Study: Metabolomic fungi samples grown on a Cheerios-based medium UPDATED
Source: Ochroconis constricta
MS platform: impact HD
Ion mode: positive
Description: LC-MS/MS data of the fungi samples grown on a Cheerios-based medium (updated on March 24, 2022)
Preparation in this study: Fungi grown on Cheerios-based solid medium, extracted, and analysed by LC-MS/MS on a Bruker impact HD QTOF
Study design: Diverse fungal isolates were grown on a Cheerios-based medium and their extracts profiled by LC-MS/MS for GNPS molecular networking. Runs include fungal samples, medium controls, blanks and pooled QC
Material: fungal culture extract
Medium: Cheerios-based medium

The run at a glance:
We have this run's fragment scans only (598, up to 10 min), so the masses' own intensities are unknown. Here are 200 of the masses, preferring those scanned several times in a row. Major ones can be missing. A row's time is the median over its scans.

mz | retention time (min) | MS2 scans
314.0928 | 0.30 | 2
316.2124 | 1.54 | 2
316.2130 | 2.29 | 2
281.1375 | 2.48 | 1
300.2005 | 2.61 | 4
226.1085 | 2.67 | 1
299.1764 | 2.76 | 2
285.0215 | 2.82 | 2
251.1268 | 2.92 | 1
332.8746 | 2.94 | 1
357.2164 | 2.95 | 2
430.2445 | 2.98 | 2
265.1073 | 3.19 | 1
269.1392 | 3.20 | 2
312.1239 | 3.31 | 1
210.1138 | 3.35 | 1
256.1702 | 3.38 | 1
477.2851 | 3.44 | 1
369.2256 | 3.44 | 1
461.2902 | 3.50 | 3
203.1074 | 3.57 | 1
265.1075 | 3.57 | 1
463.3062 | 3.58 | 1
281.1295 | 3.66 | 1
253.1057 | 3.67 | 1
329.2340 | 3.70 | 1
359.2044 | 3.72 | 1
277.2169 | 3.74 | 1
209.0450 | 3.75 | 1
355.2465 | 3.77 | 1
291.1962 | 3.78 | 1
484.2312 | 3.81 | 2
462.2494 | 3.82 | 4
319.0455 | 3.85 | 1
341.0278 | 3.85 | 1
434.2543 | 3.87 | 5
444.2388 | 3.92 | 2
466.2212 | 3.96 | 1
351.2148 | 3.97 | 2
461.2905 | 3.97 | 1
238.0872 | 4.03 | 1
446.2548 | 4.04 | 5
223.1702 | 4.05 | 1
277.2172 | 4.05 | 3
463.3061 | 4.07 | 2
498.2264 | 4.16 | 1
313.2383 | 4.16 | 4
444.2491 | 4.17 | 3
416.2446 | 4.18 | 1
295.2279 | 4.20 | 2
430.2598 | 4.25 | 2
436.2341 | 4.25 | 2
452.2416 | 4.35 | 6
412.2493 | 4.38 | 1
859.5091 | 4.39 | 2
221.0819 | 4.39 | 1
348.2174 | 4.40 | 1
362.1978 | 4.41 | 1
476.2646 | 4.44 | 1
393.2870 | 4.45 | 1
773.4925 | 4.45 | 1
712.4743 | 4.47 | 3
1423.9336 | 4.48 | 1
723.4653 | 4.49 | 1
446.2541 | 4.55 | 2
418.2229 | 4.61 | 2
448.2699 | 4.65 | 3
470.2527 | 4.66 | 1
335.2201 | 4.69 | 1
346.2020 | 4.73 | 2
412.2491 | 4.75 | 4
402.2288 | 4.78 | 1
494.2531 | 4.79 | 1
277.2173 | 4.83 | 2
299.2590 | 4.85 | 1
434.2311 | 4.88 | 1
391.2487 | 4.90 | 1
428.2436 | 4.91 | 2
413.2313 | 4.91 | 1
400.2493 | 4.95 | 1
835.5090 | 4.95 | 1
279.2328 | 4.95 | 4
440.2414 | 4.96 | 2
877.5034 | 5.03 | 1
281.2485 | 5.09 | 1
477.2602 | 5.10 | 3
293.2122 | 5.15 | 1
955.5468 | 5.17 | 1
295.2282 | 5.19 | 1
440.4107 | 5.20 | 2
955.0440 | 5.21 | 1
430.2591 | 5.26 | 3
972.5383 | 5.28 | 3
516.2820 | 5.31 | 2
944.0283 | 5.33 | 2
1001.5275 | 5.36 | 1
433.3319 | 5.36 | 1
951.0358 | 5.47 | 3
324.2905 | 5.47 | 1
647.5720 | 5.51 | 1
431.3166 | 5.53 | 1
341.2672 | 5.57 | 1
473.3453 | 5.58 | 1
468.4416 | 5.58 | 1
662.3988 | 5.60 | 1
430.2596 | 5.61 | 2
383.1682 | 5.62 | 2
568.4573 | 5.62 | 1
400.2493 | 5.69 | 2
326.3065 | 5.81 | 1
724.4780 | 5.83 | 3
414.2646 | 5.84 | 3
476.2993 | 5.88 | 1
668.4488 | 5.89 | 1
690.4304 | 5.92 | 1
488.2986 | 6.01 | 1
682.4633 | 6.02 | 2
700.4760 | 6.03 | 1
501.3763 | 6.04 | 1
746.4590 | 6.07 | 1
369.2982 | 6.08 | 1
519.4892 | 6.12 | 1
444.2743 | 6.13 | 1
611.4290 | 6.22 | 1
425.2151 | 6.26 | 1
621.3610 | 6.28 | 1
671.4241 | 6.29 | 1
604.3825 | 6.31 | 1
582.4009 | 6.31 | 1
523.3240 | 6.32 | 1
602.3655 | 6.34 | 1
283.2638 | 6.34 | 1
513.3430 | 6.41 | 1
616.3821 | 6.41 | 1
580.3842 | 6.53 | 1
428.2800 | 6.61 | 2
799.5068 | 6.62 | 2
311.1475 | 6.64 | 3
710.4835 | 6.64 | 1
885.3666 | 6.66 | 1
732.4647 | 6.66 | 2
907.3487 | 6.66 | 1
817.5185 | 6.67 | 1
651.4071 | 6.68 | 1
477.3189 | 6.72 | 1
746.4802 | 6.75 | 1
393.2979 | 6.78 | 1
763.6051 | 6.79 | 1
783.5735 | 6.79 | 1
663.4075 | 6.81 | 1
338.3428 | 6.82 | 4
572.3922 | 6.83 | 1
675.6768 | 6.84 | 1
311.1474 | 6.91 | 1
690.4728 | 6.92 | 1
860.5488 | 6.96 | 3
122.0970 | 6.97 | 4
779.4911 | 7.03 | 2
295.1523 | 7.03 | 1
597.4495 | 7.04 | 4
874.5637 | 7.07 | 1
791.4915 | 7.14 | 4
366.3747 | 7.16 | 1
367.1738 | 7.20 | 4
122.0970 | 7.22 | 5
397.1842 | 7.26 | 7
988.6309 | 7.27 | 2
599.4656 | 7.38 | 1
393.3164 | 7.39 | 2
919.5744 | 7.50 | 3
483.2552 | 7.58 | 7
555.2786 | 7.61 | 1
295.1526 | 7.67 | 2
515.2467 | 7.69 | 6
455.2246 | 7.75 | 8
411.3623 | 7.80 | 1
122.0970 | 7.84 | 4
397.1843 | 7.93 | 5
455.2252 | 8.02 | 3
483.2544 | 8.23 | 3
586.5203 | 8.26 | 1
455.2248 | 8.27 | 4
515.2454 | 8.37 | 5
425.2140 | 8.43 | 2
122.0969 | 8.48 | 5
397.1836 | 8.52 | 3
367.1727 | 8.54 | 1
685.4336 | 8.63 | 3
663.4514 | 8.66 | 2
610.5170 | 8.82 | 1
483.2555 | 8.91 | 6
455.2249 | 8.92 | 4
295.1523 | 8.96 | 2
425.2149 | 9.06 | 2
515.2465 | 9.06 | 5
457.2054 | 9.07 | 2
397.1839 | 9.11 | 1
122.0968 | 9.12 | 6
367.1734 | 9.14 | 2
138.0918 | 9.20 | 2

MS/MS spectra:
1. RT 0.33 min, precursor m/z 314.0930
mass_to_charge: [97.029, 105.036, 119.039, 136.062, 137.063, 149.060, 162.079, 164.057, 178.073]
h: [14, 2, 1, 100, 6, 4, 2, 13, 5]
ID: 5'-Deoxy-5'-(methylsulfinyl)adenosine, C11H15N5O4S, [M+H]+, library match (level 2). SMILES n1cnc(N)c2ncn(C3OC(CS(C)=O)C(O)C3O)c12.
Peak formulas, by exact mass:
- 178.073 C7H8N5O+
- 164.057 C6H6N5O+
- 162.079 C7H8N5+
- 136.062 C5H6N5+ protonated adenine
- 97.029 C5H5O2+

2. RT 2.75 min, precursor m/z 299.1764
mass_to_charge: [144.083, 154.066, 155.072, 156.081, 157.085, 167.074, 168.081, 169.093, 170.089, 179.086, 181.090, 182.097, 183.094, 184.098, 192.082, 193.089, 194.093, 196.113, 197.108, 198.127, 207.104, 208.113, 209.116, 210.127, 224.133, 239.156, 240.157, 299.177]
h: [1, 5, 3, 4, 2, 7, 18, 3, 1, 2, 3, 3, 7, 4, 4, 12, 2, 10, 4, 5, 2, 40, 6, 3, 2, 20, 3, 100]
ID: Neutral formula C18H22N2O2 ([M+H]+); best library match Roquefortine A, SMILES c12cccc3c1c(c[nH]2)CC1C3C(OC(C)=O)C(C)CN1C. Class: Ergoline and derivatives.
Peak formulas, by exact mass:
- 299.177 C18H23N2O2+ precursor
- 239.156 C16H19N2+ from *C1C(C)CN(C)C2Cc3c[nH]c4cccc(c34)C12
- 208.113 C15H14N+
- 197.108 C13H13N2+
- 196.113 C14H14N+
- 193.089 C14H11N+•
- 183.094 C12H11N2+
- 182.097 C13H12N+
- 179.086 C14H11+
- 168.081 C12H10N+
- 167.074 C12H9N+•
- 156.081 C11H10N+
- 154.066 C11H8N+
- 144.083 C10H10N+

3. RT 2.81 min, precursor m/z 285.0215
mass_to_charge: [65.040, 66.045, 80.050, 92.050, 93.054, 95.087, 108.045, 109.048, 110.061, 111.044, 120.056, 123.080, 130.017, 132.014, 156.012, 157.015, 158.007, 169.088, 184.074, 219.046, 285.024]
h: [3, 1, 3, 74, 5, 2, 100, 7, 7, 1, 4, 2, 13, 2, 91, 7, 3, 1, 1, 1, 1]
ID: Sulfachloropyridazine, C10H9ClN4O2S, [M+H]+, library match (level 2). SMILES N(c1ccc(Cl)nn1)S(=O)(=O)c1ccc(N)cc1. Belongs to Benzenoids / Benzene and substituted derivatives.
Peak formulas, by exact mass:
- 285.024 C10H10ClN4O2S+ precursor
- 156.012 C6H6NO2S+ from *S(=O)(=O)c1ccc(N)cc1
- 130.017 C4H5ClN3+ from *Nc1ccc(Cl)nn1
- 120.056 C6H6N3+
- 110.061 C6H8NO+
- 108.045 C6H6NO+
- 92.050 C6H6N+ from *c1ccc(N)cc1
- 80.050 C5H6N+
- 65.040 C5H5+

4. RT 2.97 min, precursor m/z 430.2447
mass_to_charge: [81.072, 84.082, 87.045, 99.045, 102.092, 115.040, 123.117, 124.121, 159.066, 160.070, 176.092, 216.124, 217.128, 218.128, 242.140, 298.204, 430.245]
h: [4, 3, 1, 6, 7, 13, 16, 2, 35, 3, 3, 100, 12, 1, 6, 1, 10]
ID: Likely COC(=O)CCC(=O)OCCN1C(C)(C)CC(OC(=O)CCC(=O)OC)CC1(C)C (C21H35NO8, [M+H]+). (p = 0.78). Class: Carboxylic acids and derivatives.
Possible structures for C21H35NO8 [M+H]+ (probability):
- COC(=O)CCC(=O)OCCN1C(C)(C)CC(OC(=O)CCC(=O)OC)CC1(C)C: 0.78
- other: 0.22
Peak formulas, by exact mass:
- 430.245 C21H36NO8+ precursor
- 242.140 C12H20NO4+
- 216.124 C10H18NO4+
- 159.066 C7H11O4+ from *CCOC(=O)CCC(=O)OC
- 123.117 C9H15+
- 115.040 C5H7O3+ from *C(=O)CCC(=O)OC
- 102.092 C5H12NO+
- 99.045 C5H7O2+

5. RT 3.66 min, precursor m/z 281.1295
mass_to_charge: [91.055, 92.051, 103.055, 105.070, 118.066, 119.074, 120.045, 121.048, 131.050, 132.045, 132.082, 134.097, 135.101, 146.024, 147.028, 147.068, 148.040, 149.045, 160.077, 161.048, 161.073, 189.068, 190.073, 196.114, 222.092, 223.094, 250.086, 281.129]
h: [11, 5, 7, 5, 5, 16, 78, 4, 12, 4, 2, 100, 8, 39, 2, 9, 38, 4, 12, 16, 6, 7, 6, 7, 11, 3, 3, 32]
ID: cyclopeptine, C17H16N2O2, [M+H]+, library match (level 2). SMILES CN1C(=O)c2ccccc2NC(=O)C1Cc1ccccc1. Compound class: Benzodiazepines.
Peak formulas, by exact mass:
- 281.129 C17H17N2O2+ precursor
- 196.114 C14H14N+
- 189.068 C10H9N2O2+ from *C1C(=O)Nc2ccccc2C(=O)N1C
- 161.048 C9H7NO2+•
- 160.077 C10H10NO+
- 148.040 C8H6NO2+
- 134.097 C9H12N+
- 132.082 C9H10N+
- 132.045 C8H6NO+
- 131.050 C9H7O+
- 120.045 C7H6NO+
- 119.074 C8H9N+•
- 118.066 C8H8N+
- 105.070 C8H9+
- 103.055 C8H7+
- 92.051 C6H6N+
- 91.055 C7H7+ benzyl/tropylium

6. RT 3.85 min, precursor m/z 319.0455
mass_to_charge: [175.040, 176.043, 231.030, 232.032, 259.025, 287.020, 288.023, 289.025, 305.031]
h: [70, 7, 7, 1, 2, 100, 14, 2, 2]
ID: Tentatively Lateropyrone, COC(=O)c1oc(=O)c2c(O)c3c(=O)cc(C)oc3cc2c1O (C15H10O8, [M+H]+). (p = 0.61).
Possible structures for C15H10O8 [M+H]+ (probability):
- Lateropyrone, COC(=O)c1oc(=O)c2c(O)c3c(=O)cc(C)oc3cc2c1O: 0.61
- COC(=O)c1c(C)c2c(=O)cc(O)c3c(O)oc(O)c(c1=O)c32: 0.25
- other: 0.14
Peak formulas, by exact mass:
- 231.030 C12H7O5+
- 175.040 C10H7O3+

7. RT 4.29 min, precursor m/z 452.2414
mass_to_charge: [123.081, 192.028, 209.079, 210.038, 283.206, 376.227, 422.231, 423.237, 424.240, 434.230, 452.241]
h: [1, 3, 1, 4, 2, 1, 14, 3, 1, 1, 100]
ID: Ion C25H35NNaO5+, likely [M+Na]+ of C25H35NO5; structure open. (p = 0.94).
Peak formulas, by exact mass:
- 452.241 C25H35NNaO5+ precursor
- 422.231 C24H33NNaO4+
- 283.206 C18H28NaO+
- 210.038 C7H9NNaO5+
- 192.028 C7H7NNaO4+
- 123.081 C8H11O+

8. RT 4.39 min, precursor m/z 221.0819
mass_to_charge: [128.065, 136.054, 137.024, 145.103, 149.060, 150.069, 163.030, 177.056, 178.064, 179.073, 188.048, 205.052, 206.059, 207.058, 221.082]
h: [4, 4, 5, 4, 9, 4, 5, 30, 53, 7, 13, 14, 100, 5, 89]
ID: C12H12O4, [M+H]+: Eugenitin or an isomer (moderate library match). COc1cc2oc(C)cc(=O)c2c(O)c1C. Compound class: Organoheterocyclic compounds / Benzopyrans.
Peak formulas, by exact mass:
- 221.082 C12H13O4+ precursor
- 206.059 C11H10O4+•
- 188.048 C11H8O3+•
- 178.064 C10H10O3+•
- 177.056 C10H9O3+
- 149.060 C9H9O2+

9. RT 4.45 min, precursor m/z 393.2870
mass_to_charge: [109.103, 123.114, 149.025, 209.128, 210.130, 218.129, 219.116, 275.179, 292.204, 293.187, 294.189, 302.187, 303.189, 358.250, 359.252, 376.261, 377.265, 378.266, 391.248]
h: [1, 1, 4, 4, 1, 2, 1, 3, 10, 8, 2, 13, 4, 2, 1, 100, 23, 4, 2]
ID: Tentatively CC(C)(C)C(=O)Nc1cc(NC(=O)C(C)(C)C)cc(NC(=O)C(C)(C)C)c1 (C21H33N3O3, [M+NH4]+). (p = 0.67). Class: Benzene and substituted derivatives.
Possible structures for C21H33N3O3 [M+NH4]+ (probability):
- CC(C)(C)C(=O)Nc1cc(NC(=O)C(C)(C)C)cc(NC(=O)C(C)(C)C)c1: 0.67
- N-[3,5-bis(2-methylbutanoylamino)phenyl]-2-methylbutanamide, CCC(C)C(=O)Nc1cc(NC(=O)C(C)CC)cc(NC(=O)C(C)CC)c1: 0.05
- other: 0.28
Peak formulas, by exact mass:
- 376.261 C21H34N3O3+
- 293.187 C16H25N2O3+
- 292.204 C16H26N3O2+

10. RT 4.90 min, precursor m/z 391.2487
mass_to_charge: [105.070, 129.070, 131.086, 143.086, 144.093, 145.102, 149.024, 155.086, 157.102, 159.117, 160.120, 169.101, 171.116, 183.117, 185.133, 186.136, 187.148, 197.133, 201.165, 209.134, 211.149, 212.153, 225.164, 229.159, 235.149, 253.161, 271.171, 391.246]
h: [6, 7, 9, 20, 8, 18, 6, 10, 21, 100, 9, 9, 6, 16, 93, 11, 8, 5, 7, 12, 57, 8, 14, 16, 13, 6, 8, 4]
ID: C23H34O5, seen as [M+H]+. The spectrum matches Mevastatin, CCC(C)C(=O)OC1CCC=C2C=CC(C)C(CCC3CC(O)CC(=O)O3)C21 (MSI level 2).
Peak formulas, by exact mass:
- 391.246 C23H35O5+ precursor
- 271.171 C18H23O2+
- 229.159 C16H21O+
- 211.149 C16H19+
- 209.134 C16H17+
- 201.165 C15H21+
- 197.133 C15H17+
- 185.133 C14H17+
- 183.117 C14H15+
- 159.117 C12H15+
- 157.102 C12H13+
- 155.086 C12H11+
- 145.102 C11H13+
- 143.086 C11H11+
- 131.086 C10H11+
- 129.070 C10H9+
- 105.070 C8H9+

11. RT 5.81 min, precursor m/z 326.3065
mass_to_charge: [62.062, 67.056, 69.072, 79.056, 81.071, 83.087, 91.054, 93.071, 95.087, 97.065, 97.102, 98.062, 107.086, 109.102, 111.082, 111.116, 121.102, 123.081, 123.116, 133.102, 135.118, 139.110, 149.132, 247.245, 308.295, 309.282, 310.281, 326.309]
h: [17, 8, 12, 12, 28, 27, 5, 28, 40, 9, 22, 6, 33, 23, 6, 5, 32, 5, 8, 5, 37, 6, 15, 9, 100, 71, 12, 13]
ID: A weak lead: NAE 18:1, C20H39NO2, [M+H]+. (p = 0.51).
Peak formulas, by exact mass:
- 326.309 C20H40NO2+ precursor
- 308.295 C20H38NO+
- 149.132 C11H17+
- 135.118 C10H15+
- 133.102 C10H13+
- 123.081 C8H11O+
- 121.102 C9H13+
- 111.082 C7H11O+
- 109.102 C8H13+
- 107.086 C8H11+
- 97.102 C7H13+
- 97.065 C6H9O+
- 95.087 C7H11+
- 91.054 C7H7+
- 83.087 C6H11+
- 81.071 C6H9+
- 79.056 C6H7+

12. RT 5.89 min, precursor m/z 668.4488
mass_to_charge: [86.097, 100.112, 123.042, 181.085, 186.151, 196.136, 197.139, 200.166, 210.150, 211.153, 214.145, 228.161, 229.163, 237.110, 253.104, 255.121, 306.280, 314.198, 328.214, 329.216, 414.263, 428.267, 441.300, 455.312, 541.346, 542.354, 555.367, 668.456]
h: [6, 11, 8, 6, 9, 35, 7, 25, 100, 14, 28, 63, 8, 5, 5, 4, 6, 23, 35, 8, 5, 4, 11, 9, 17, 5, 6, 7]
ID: [M+H]+ of C35H61N3O9; a weak lead is CCC(C)C1C(=O)OC(C(C)C)C(=O)N(C)C(CC(C)C)C(=O)OC(C(C)C)C(=O)N(C)C(C(C)C)C(=O)OC(C(C)C)C(=O)N1C or something close to it. (p = 0.52). Class: Peptidomimetics.
Peak formulas, by exact mass:
- 668.456 C35H62N3O9+ precursor
- 555.367 C29H51N2O8+
- 441.300 C23H41N2O6+
- 428.267 C22H38NO7+
- 414.263 C20H36N3O6+
- 328.214 C17H30NO5+
- 314.198 C16H28NO5+
- 306.280 C20H36NO+
- 255.121 C8H19N2O7+
- 253.104 C8H17N2O7+
- 237.110 C8H17N2O6+
- 228.161 C12H22NO3+
- 214.145 C11H20NO3+
- 210.150 C12H20NO2+
- 200.166 C11H22NO2+
- 186.151 C10H20NO2+
- 100.112 C6H14N+
- 86.097 C5H12N+

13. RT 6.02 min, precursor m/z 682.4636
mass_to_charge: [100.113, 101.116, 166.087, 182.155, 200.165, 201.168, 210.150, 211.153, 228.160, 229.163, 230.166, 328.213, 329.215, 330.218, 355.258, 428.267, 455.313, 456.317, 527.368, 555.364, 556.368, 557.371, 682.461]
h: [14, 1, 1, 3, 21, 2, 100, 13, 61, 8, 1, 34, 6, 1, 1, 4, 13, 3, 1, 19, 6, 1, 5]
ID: Neutral formula C36H63N3O9 ([M+H]+); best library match Enniatin A, SMILES CCC(C)C1C(=O)OC(C(C)C)C(=O)N(C)C(C(C)CC)C(=O)OC(C(C)C)C(=O)N(C)C(C(C)CC)C(=O)OC(C(C)C)C(=O)N1C. Isomers are not excluded.
Peak formulas, by exact mass:
- 682.461 C36H64N3O9+ precursor
- 455.313 C24H43N2O6+
- 428.267 C22H38NO7+
- 328.213 C17H30NO5+
- 228.160 C12H22NO3+
- 210.150 C12H20NO2+
- 200.165 C11H22NO2+
- 182.155 C11H20NO+
- 166.087 C9H12NO2+
- 100.113 C6H14N+

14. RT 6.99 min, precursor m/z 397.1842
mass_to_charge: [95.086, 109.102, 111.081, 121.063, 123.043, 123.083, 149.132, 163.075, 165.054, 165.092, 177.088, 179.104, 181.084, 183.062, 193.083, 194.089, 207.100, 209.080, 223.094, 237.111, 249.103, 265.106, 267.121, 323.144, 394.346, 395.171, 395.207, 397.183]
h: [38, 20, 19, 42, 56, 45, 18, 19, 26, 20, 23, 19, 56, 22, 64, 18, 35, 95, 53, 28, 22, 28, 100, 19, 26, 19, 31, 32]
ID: Ion C18H30NaO8+, likely [M+Na]+ of C18H30O8; structure open. This scan alone may not settle the call. (p = 0.84).
Peak formulas, by exact mass:
- 397.183 C18H30NaO8+ precursor
- 267.121 C12H20NaO5+
- 265.106 C12H18NaO5+
- 237.111 C11H18NaO4+
- 207.100 C10H16NaO3+
- 181.084 C8H14NaO3+
- 165.092 C10H13O2+
- 165.054 C7H10NaO3+
- 163.075 C8H12NaO2+
- 121.063 C6H10NaO+
- 111.081 C7H11O+
- 109.102 C8H13+
- 95.086 C7H11+

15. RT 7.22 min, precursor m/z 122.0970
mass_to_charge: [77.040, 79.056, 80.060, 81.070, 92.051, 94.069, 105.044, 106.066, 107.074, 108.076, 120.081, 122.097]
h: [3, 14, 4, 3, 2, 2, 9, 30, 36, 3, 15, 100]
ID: Ion C8H12N+, likely [M+H]+ of C8H11N; structure open. (p = 1.00).
Possible structures for C8H11N [M+H]+ (probability):
- 2,4,6-Trimethylpyridine, Cc1cc(C)nc(C)c1: 0.38
- 2,3,6-trimethylpyridine, Cc1ccc(C)c(C)n1: 0.04
- other: 0.58
Peak formulas, by exact mass:
- 122.097 C8H12N+ precursor
- 107.074 C7H9N+•
- 106.066 C7H8N+
- 92.051 C6H6N+
- 81.070 C6H9+

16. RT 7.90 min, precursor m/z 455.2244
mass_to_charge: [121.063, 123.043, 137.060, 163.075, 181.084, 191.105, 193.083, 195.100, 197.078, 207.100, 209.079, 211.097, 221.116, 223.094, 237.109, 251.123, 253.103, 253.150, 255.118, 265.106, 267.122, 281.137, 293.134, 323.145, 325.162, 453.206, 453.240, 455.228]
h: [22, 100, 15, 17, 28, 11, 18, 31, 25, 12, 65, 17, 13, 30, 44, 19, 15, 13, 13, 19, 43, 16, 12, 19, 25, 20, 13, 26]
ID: Ion C21H36NaO9+, likely [M+Na]+ of C21H36O9; structure open. (p = 0.89).
Peak formulas, by exact mass:
- 455.228 C21H36NaO9+ precursor
- 281.137 C13H22NaO5+
- 267.122 C12H20NaO5+
- 265.106 C12H18NaO5+
- 221.116 C11H18NaO3+
- 211.097 C11H15O4+
- 207.100 C10H16NaO3+
- 195.100 C9H16NaO3+
- 191.105 C10H16NaO2+
- 181.084 C8H14NaO3+
- 163.075 C8H12NaO2+
- 121.063 C6H10NaO+

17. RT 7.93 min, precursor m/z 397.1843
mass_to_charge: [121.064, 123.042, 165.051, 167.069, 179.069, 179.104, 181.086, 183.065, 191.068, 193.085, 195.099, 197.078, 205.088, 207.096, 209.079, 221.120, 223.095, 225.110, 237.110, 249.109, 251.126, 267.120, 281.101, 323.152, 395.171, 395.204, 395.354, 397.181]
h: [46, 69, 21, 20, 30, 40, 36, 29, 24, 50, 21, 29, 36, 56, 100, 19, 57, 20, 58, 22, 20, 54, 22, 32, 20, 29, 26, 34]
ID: Ion C18H30NaO8+, likely [M+Na]+ of C18H30O8; structure open. This scan alone may not settle the call. (p = 0.84).
Peak formulas, by exact mass:
- 397.181 C18H30NaO8+ precursor
- 323.152 C17H23O6+
- 281.101 C12H18NaO6+
- 251.126 C12H20NaO4+
- 237.110 C11H18NaO4+
- 223.095 C10H16NaO4+
- 205.088 C12H13O3+
- 193.085 C9H14NaO3+
- 183.065 C7H12NaO4+
- 181.086 C10H13O3+
- 179.069 C8H12NaO3+
- 167.069 C7H12NaO3+
- 121.064 C6H10NaO+

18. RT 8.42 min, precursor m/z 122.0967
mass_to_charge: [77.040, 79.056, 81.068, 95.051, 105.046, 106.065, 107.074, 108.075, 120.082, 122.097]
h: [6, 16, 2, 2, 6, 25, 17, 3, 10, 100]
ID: Ion C8H12N+, likely [M+H]+ of C8H11N; structure open. (p = 1.00). Class: Pyridines and derivatives.
Possible structures for C8H11N [M+H]+ (probability):
- 2,4,6-Trimethylpyridine, Cc1cc(C)nc(C)c1: 0.38
- 2,3,6-trimethylpyridine, Cc1ccc(C)c(C)n1: 0.04
- other: 0.58
Peak formulas, by exact mass:
- 122.097 C8H12N+ precursor
- 107.074 C7H9N+•
- 106.065 C7H8N+
- 79.056 C6H7+
- 77.040 C6H5+

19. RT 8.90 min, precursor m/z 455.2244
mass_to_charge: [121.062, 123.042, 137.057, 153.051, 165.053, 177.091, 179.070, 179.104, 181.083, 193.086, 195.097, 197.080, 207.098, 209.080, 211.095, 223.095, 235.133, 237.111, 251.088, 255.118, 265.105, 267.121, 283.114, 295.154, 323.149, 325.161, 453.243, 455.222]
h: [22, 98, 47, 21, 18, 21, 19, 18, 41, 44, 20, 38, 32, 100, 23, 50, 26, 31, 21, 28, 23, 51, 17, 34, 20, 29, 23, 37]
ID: Ion C21H36NaO9+, likely [M+Na]+ of C21H36O9; structure open. (p = 0.90).
Peak formulas, by exact mass:
- 455.222 C21H36NaO9+ precursor
- 323.149 C15H24NaO6+
- 295.154 C14H24NaO5+
- 267.121 C12H20NaO5+
- 237.111 C11H18NaO4+
- 235.133 C12H20NaO3+
- 223.095 C10H16NaO4+
- 211.095 C9H16NaO4+
- 197.080 C8H14NaO4+
- 193.086 C11H13O3+
- 179.070 C8H12NaO3+
- 177.091 C9H14NaO2+
- 165.053 C7H10NaO3+
- 121.062 C6H10NaO+

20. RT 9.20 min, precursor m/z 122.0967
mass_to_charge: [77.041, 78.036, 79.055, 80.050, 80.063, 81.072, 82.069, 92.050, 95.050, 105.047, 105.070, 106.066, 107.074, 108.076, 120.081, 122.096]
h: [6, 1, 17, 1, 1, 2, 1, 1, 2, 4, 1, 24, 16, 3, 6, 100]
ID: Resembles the [M+H]+ spectrum of 3,5-Dimethylpyridine (Cc1cncc(C)c1, m/z 108.0808); the precursor differs by +CH2. 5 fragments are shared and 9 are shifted. Ion C8H12N+, neutral C8H11N. Probably one more CH2 (methylated form or homolog); the site is not known. The link is tentative.
Peak formulas, by exact mass:
- 122.096 C8H12N+ precursor
- 107.074 C7H9N+•
- 106.066 C7H8N+
- 105.070 C8H9+
- 92.050 C6H6N+
- 80.050 C5H6N+
- 79.055 C6H7+

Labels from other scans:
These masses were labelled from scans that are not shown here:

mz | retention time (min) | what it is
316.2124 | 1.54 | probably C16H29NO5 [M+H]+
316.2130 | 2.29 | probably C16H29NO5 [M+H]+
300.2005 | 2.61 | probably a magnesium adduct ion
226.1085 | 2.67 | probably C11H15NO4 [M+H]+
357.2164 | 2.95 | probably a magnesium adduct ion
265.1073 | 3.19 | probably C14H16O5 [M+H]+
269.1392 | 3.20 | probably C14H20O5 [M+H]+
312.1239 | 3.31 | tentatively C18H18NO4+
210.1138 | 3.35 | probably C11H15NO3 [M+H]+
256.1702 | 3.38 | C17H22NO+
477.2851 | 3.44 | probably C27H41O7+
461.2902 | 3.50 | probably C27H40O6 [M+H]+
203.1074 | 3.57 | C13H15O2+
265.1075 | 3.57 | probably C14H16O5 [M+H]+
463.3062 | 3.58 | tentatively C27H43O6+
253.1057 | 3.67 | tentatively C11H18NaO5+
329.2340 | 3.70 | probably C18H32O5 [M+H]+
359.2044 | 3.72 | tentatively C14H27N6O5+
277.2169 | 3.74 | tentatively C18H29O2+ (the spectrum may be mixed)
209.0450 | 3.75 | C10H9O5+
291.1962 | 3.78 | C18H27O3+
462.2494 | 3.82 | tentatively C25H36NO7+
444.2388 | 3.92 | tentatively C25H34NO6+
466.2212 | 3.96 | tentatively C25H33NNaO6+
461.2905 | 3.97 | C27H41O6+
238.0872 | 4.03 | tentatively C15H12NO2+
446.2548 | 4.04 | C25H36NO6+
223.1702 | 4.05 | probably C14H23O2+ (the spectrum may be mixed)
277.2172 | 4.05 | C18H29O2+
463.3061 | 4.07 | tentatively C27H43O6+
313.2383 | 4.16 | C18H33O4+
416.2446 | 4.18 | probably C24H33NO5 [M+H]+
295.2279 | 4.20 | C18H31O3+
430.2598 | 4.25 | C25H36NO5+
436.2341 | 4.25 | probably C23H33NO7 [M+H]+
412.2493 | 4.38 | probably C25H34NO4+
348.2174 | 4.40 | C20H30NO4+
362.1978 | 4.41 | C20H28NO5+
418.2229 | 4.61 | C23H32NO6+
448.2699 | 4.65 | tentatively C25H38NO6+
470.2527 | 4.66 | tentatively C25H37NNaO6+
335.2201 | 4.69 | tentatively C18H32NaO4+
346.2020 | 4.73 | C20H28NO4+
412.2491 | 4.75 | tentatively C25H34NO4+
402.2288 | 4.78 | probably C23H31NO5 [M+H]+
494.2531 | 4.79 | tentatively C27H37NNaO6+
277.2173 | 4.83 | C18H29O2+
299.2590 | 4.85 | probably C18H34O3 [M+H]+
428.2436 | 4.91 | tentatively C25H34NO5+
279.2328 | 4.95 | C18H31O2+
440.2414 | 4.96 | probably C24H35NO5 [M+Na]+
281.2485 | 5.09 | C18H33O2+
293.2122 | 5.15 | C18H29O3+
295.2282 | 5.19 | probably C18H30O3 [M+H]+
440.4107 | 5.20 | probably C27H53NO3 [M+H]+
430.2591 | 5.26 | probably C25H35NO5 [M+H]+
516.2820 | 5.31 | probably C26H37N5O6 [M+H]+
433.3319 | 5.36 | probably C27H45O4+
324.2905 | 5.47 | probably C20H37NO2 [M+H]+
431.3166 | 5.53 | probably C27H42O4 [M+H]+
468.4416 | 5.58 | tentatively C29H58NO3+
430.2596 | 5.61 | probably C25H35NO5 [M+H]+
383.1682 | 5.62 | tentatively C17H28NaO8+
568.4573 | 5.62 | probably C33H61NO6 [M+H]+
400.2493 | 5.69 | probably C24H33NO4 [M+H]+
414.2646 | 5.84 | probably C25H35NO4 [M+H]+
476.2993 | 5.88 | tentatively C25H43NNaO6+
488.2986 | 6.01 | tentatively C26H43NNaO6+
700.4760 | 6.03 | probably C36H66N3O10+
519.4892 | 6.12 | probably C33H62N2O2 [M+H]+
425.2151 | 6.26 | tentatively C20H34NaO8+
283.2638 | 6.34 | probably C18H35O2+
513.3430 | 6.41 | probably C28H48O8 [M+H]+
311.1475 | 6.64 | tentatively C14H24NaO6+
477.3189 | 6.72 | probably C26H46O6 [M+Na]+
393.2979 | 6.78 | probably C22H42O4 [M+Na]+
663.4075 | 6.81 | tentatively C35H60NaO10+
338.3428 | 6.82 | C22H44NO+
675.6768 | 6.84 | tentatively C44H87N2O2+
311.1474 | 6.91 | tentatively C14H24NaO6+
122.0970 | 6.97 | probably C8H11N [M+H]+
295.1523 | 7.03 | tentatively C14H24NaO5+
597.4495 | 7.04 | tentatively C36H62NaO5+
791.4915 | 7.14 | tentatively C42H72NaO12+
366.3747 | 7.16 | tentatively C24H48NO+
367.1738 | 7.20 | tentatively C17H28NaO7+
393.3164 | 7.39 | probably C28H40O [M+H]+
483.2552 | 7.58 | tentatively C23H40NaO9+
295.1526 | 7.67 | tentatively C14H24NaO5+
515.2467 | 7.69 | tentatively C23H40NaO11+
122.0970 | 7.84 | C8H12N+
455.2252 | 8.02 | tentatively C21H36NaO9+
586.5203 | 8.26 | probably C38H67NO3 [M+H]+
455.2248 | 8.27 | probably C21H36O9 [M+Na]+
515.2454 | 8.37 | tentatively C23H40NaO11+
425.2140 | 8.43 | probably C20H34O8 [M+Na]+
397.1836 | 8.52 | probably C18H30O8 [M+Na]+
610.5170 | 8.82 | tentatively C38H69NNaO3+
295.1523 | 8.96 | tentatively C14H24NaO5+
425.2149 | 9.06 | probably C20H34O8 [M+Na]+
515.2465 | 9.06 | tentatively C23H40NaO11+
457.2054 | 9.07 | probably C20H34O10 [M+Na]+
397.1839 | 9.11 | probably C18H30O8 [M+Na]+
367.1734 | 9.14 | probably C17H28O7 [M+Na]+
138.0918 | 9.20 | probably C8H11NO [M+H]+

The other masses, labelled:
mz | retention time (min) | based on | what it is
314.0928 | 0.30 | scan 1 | putatively 5'-Deoxy-5'-(methylsulfinyl)adenosine, C11H15N5O4S [M+H]+
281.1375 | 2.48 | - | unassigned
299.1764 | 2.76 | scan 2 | putatively Roquefortine A, C18H22N2O2 [M+H]+
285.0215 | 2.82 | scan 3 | putatively Sulfachloropyridazine, C10H9ClN4O2S [M+H]+, often an added standard
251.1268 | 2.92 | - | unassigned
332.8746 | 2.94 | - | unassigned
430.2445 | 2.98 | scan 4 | likely COC(=O)CCC(=O)OCCN1C(C)(C)CC(OC(=O)CCC(=O)OC)CC1(C)C, C21H35NO8 [M+H]+, usually a lab contaminant
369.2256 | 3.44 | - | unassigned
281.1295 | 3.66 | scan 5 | putatively cyclopeptine, C17H16N2O2 [M+H]+
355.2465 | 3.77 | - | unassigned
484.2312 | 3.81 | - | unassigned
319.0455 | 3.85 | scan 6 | tentatively Lateropyrone, C15H10O8 [M+H]+
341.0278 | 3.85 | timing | probably [M+Na]+ of the molecule that gives 319.0455 (tentatively Lateropyrone)
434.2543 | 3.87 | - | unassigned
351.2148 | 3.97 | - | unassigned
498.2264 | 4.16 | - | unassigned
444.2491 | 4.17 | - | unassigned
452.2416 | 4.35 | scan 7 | probably C25H35NO5 [M+Na]+
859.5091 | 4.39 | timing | probably [2M+H]+ of the molecule that gives 452.2416 (C25H35NO5)
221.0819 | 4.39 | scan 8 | tentatively Eugenitin or an isomer, C12H12O4 [M+H]+
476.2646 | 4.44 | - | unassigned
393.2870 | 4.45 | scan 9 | tentatively CC(C)(C)C(=O)Nc1cc(NC(=O)C(C)(C)C)cc(NC(=O)C(C)(C)C)c1, C21H33N3O3 [M+NH4]+, usually a lab contaminant
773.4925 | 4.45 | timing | probably [2M+Na]+ of the molecule that gives 393.2870 (C21H33N3O3), usually a lab contaminant
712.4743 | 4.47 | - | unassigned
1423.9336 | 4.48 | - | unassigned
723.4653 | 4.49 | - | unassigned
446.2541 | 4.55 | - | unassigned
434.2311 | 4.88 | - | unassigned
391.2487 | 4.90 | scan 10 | putatively Mevastatin, C23H34O5 [M+H]+
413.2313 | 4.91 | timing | probably [M+Na]+ of the molecule that gives 391.2487 (putatively Mevastatin)
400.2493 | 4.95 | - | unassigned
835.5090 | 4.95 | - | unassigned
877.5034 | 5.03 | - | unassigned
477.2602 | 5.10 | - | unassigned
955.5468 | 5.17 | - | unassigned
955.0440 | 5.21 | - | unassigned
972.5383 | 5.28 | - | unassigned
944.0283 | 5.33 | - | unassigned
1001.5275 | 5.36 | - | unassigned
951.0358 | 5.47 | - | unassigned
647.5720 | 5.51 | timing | probably [2M+H]+ of the molecule that gives 324.2905 (C20H37NO2)
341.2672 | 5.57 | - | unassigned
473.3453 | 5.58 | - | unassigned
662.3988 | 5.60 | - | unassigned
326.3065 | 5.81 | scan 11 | tentatively NAE 18:1, C20H39NO2 [M+H]+
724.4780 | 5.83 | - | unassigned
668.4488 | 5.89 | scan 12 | tentatively CCC(C)C1C(=O)OC(C(C)C)C(=O)N(C)C(CC(C)C)C(=O)OC(C(C)C)C(=O)N(C)C(C(C)C)C(=O)OC(C(C)C)C(=O)N1C or an isomer, C35H61N3O9 [M+H]+
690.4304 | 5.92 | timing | probably [M+Na]+ of the molecule that gives 668.4488 (C35H61N3O9)
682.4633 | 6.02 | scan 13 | putatively Enniatin A or an isomer, C36H63N3O9 [M+H]+
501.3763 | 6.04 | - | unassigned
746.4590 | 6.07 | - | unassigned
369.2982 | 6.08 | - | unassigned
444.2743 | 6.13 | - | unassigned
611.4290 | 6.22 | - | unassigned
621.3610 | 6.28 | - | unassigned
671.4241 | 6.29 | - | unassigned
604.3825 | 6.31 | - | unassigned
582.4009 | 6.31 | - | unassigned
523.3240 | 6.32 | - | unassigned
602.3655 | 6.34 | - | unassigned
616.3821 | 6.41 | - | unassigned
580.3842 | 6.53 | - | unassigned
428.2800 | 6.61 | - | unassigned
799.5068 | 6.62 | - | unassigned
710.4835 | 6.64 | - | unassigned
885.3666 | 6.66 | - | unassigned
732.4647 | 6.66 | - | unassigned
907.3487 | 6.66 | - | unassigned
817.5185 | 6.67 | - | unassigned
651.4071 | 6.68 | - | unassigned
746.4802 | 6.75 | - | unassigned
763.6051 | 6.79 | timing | probably [2M+Na]+ of the molecule that gives 393.2979 (C22H42O4)
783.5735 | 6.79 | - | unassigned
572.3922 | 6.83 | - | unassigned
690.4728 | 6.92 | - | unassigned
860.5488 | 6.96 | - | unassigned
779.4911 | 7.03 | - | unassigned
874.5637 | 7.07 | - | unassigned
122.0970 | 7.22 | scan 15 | probably C8H11N [M+H]+
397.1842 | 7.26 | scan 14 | probably C18H30O8 [M+Na]+
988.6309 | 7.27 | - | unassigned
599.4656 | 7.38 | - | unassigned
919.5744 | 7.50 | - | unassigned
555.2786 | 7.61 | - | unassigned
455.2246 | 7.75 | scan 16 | probably C21H36O9 [M+Na]+
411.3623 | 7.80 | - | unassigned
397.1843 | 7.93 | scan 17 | probably C18H30O8 [M+Na]+
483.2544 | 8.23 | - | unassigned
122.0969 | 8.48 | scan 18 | probably C8H11N [M+H]+
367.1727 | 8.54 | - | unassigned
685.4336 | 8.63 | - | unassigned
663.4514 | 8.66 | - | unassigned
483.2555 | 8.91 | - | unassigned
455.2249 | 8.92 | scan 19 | probably C21H36O9 [M+Na]+
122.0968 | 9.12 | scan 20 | probably C8H11N [M+H]+

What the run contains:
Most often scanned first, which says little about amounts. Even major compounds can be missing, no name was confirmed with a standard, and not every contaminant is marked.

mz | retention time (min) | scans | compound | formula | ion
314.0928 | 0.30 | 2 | putatively 5'-Deoxy-5'-(methylsulfinyl)adenosine | C11H15N5O4S | [M+H]+
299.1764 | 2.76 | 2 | putatively Roquefortine A | C18H22N2O2 | [M+H]+
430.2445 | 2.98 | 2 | likely COC(=O)CCC(=O)OCCN1C(C)(C)CC(OC(=O)CCC(=O)OC)CC1(C)C, usually a lab contaminant | C21H35NO8 | [M+H]+
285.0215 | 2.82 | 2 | putatively Sulfachloropyridazine, often an added standard | C10H9ClN4O2S | [M+H]+
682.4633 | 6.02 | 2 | putatively Enniatin A or an isomer | C36H63N3O9 | [M+H]+
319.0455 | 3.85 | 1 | tentatively Lateropyrone | C15H10O8 | [M+H]+
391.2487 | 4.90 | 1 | putatively Mevastatin | C23H34O5 | [M+H]+
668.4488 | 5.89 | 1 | tentatively CCC(C)C1C(=O)OC(C(C)C)C(=O)N(C)C(CC(C)C)C(=O)OC(C(C)C)C(=O)N(C)C(C(C)C)C(=O)OC(C(C)C)C(=O)N1C or an isomer | C35H61N3O9 | [M+H]+
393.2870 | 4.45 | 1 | tentatively CC(C)(C)C(=O)Nc1cc(NC(=O)C(C)(C)C)cc(NC(=O)C(C)(C)C)c1, usually a lab contaminant | C21H33N3O3 | [M+NH4]+
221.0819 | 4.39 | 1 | tentatively Eugenitin or an isomer | C12H12O4 | [M+H]+
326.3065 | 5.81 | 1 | tentatively NAE 18:1 | C20H39NO2 | [M+H]+
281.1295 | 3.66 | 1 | putatively cyclopeptine | C17H16N2O2 | [M+H]+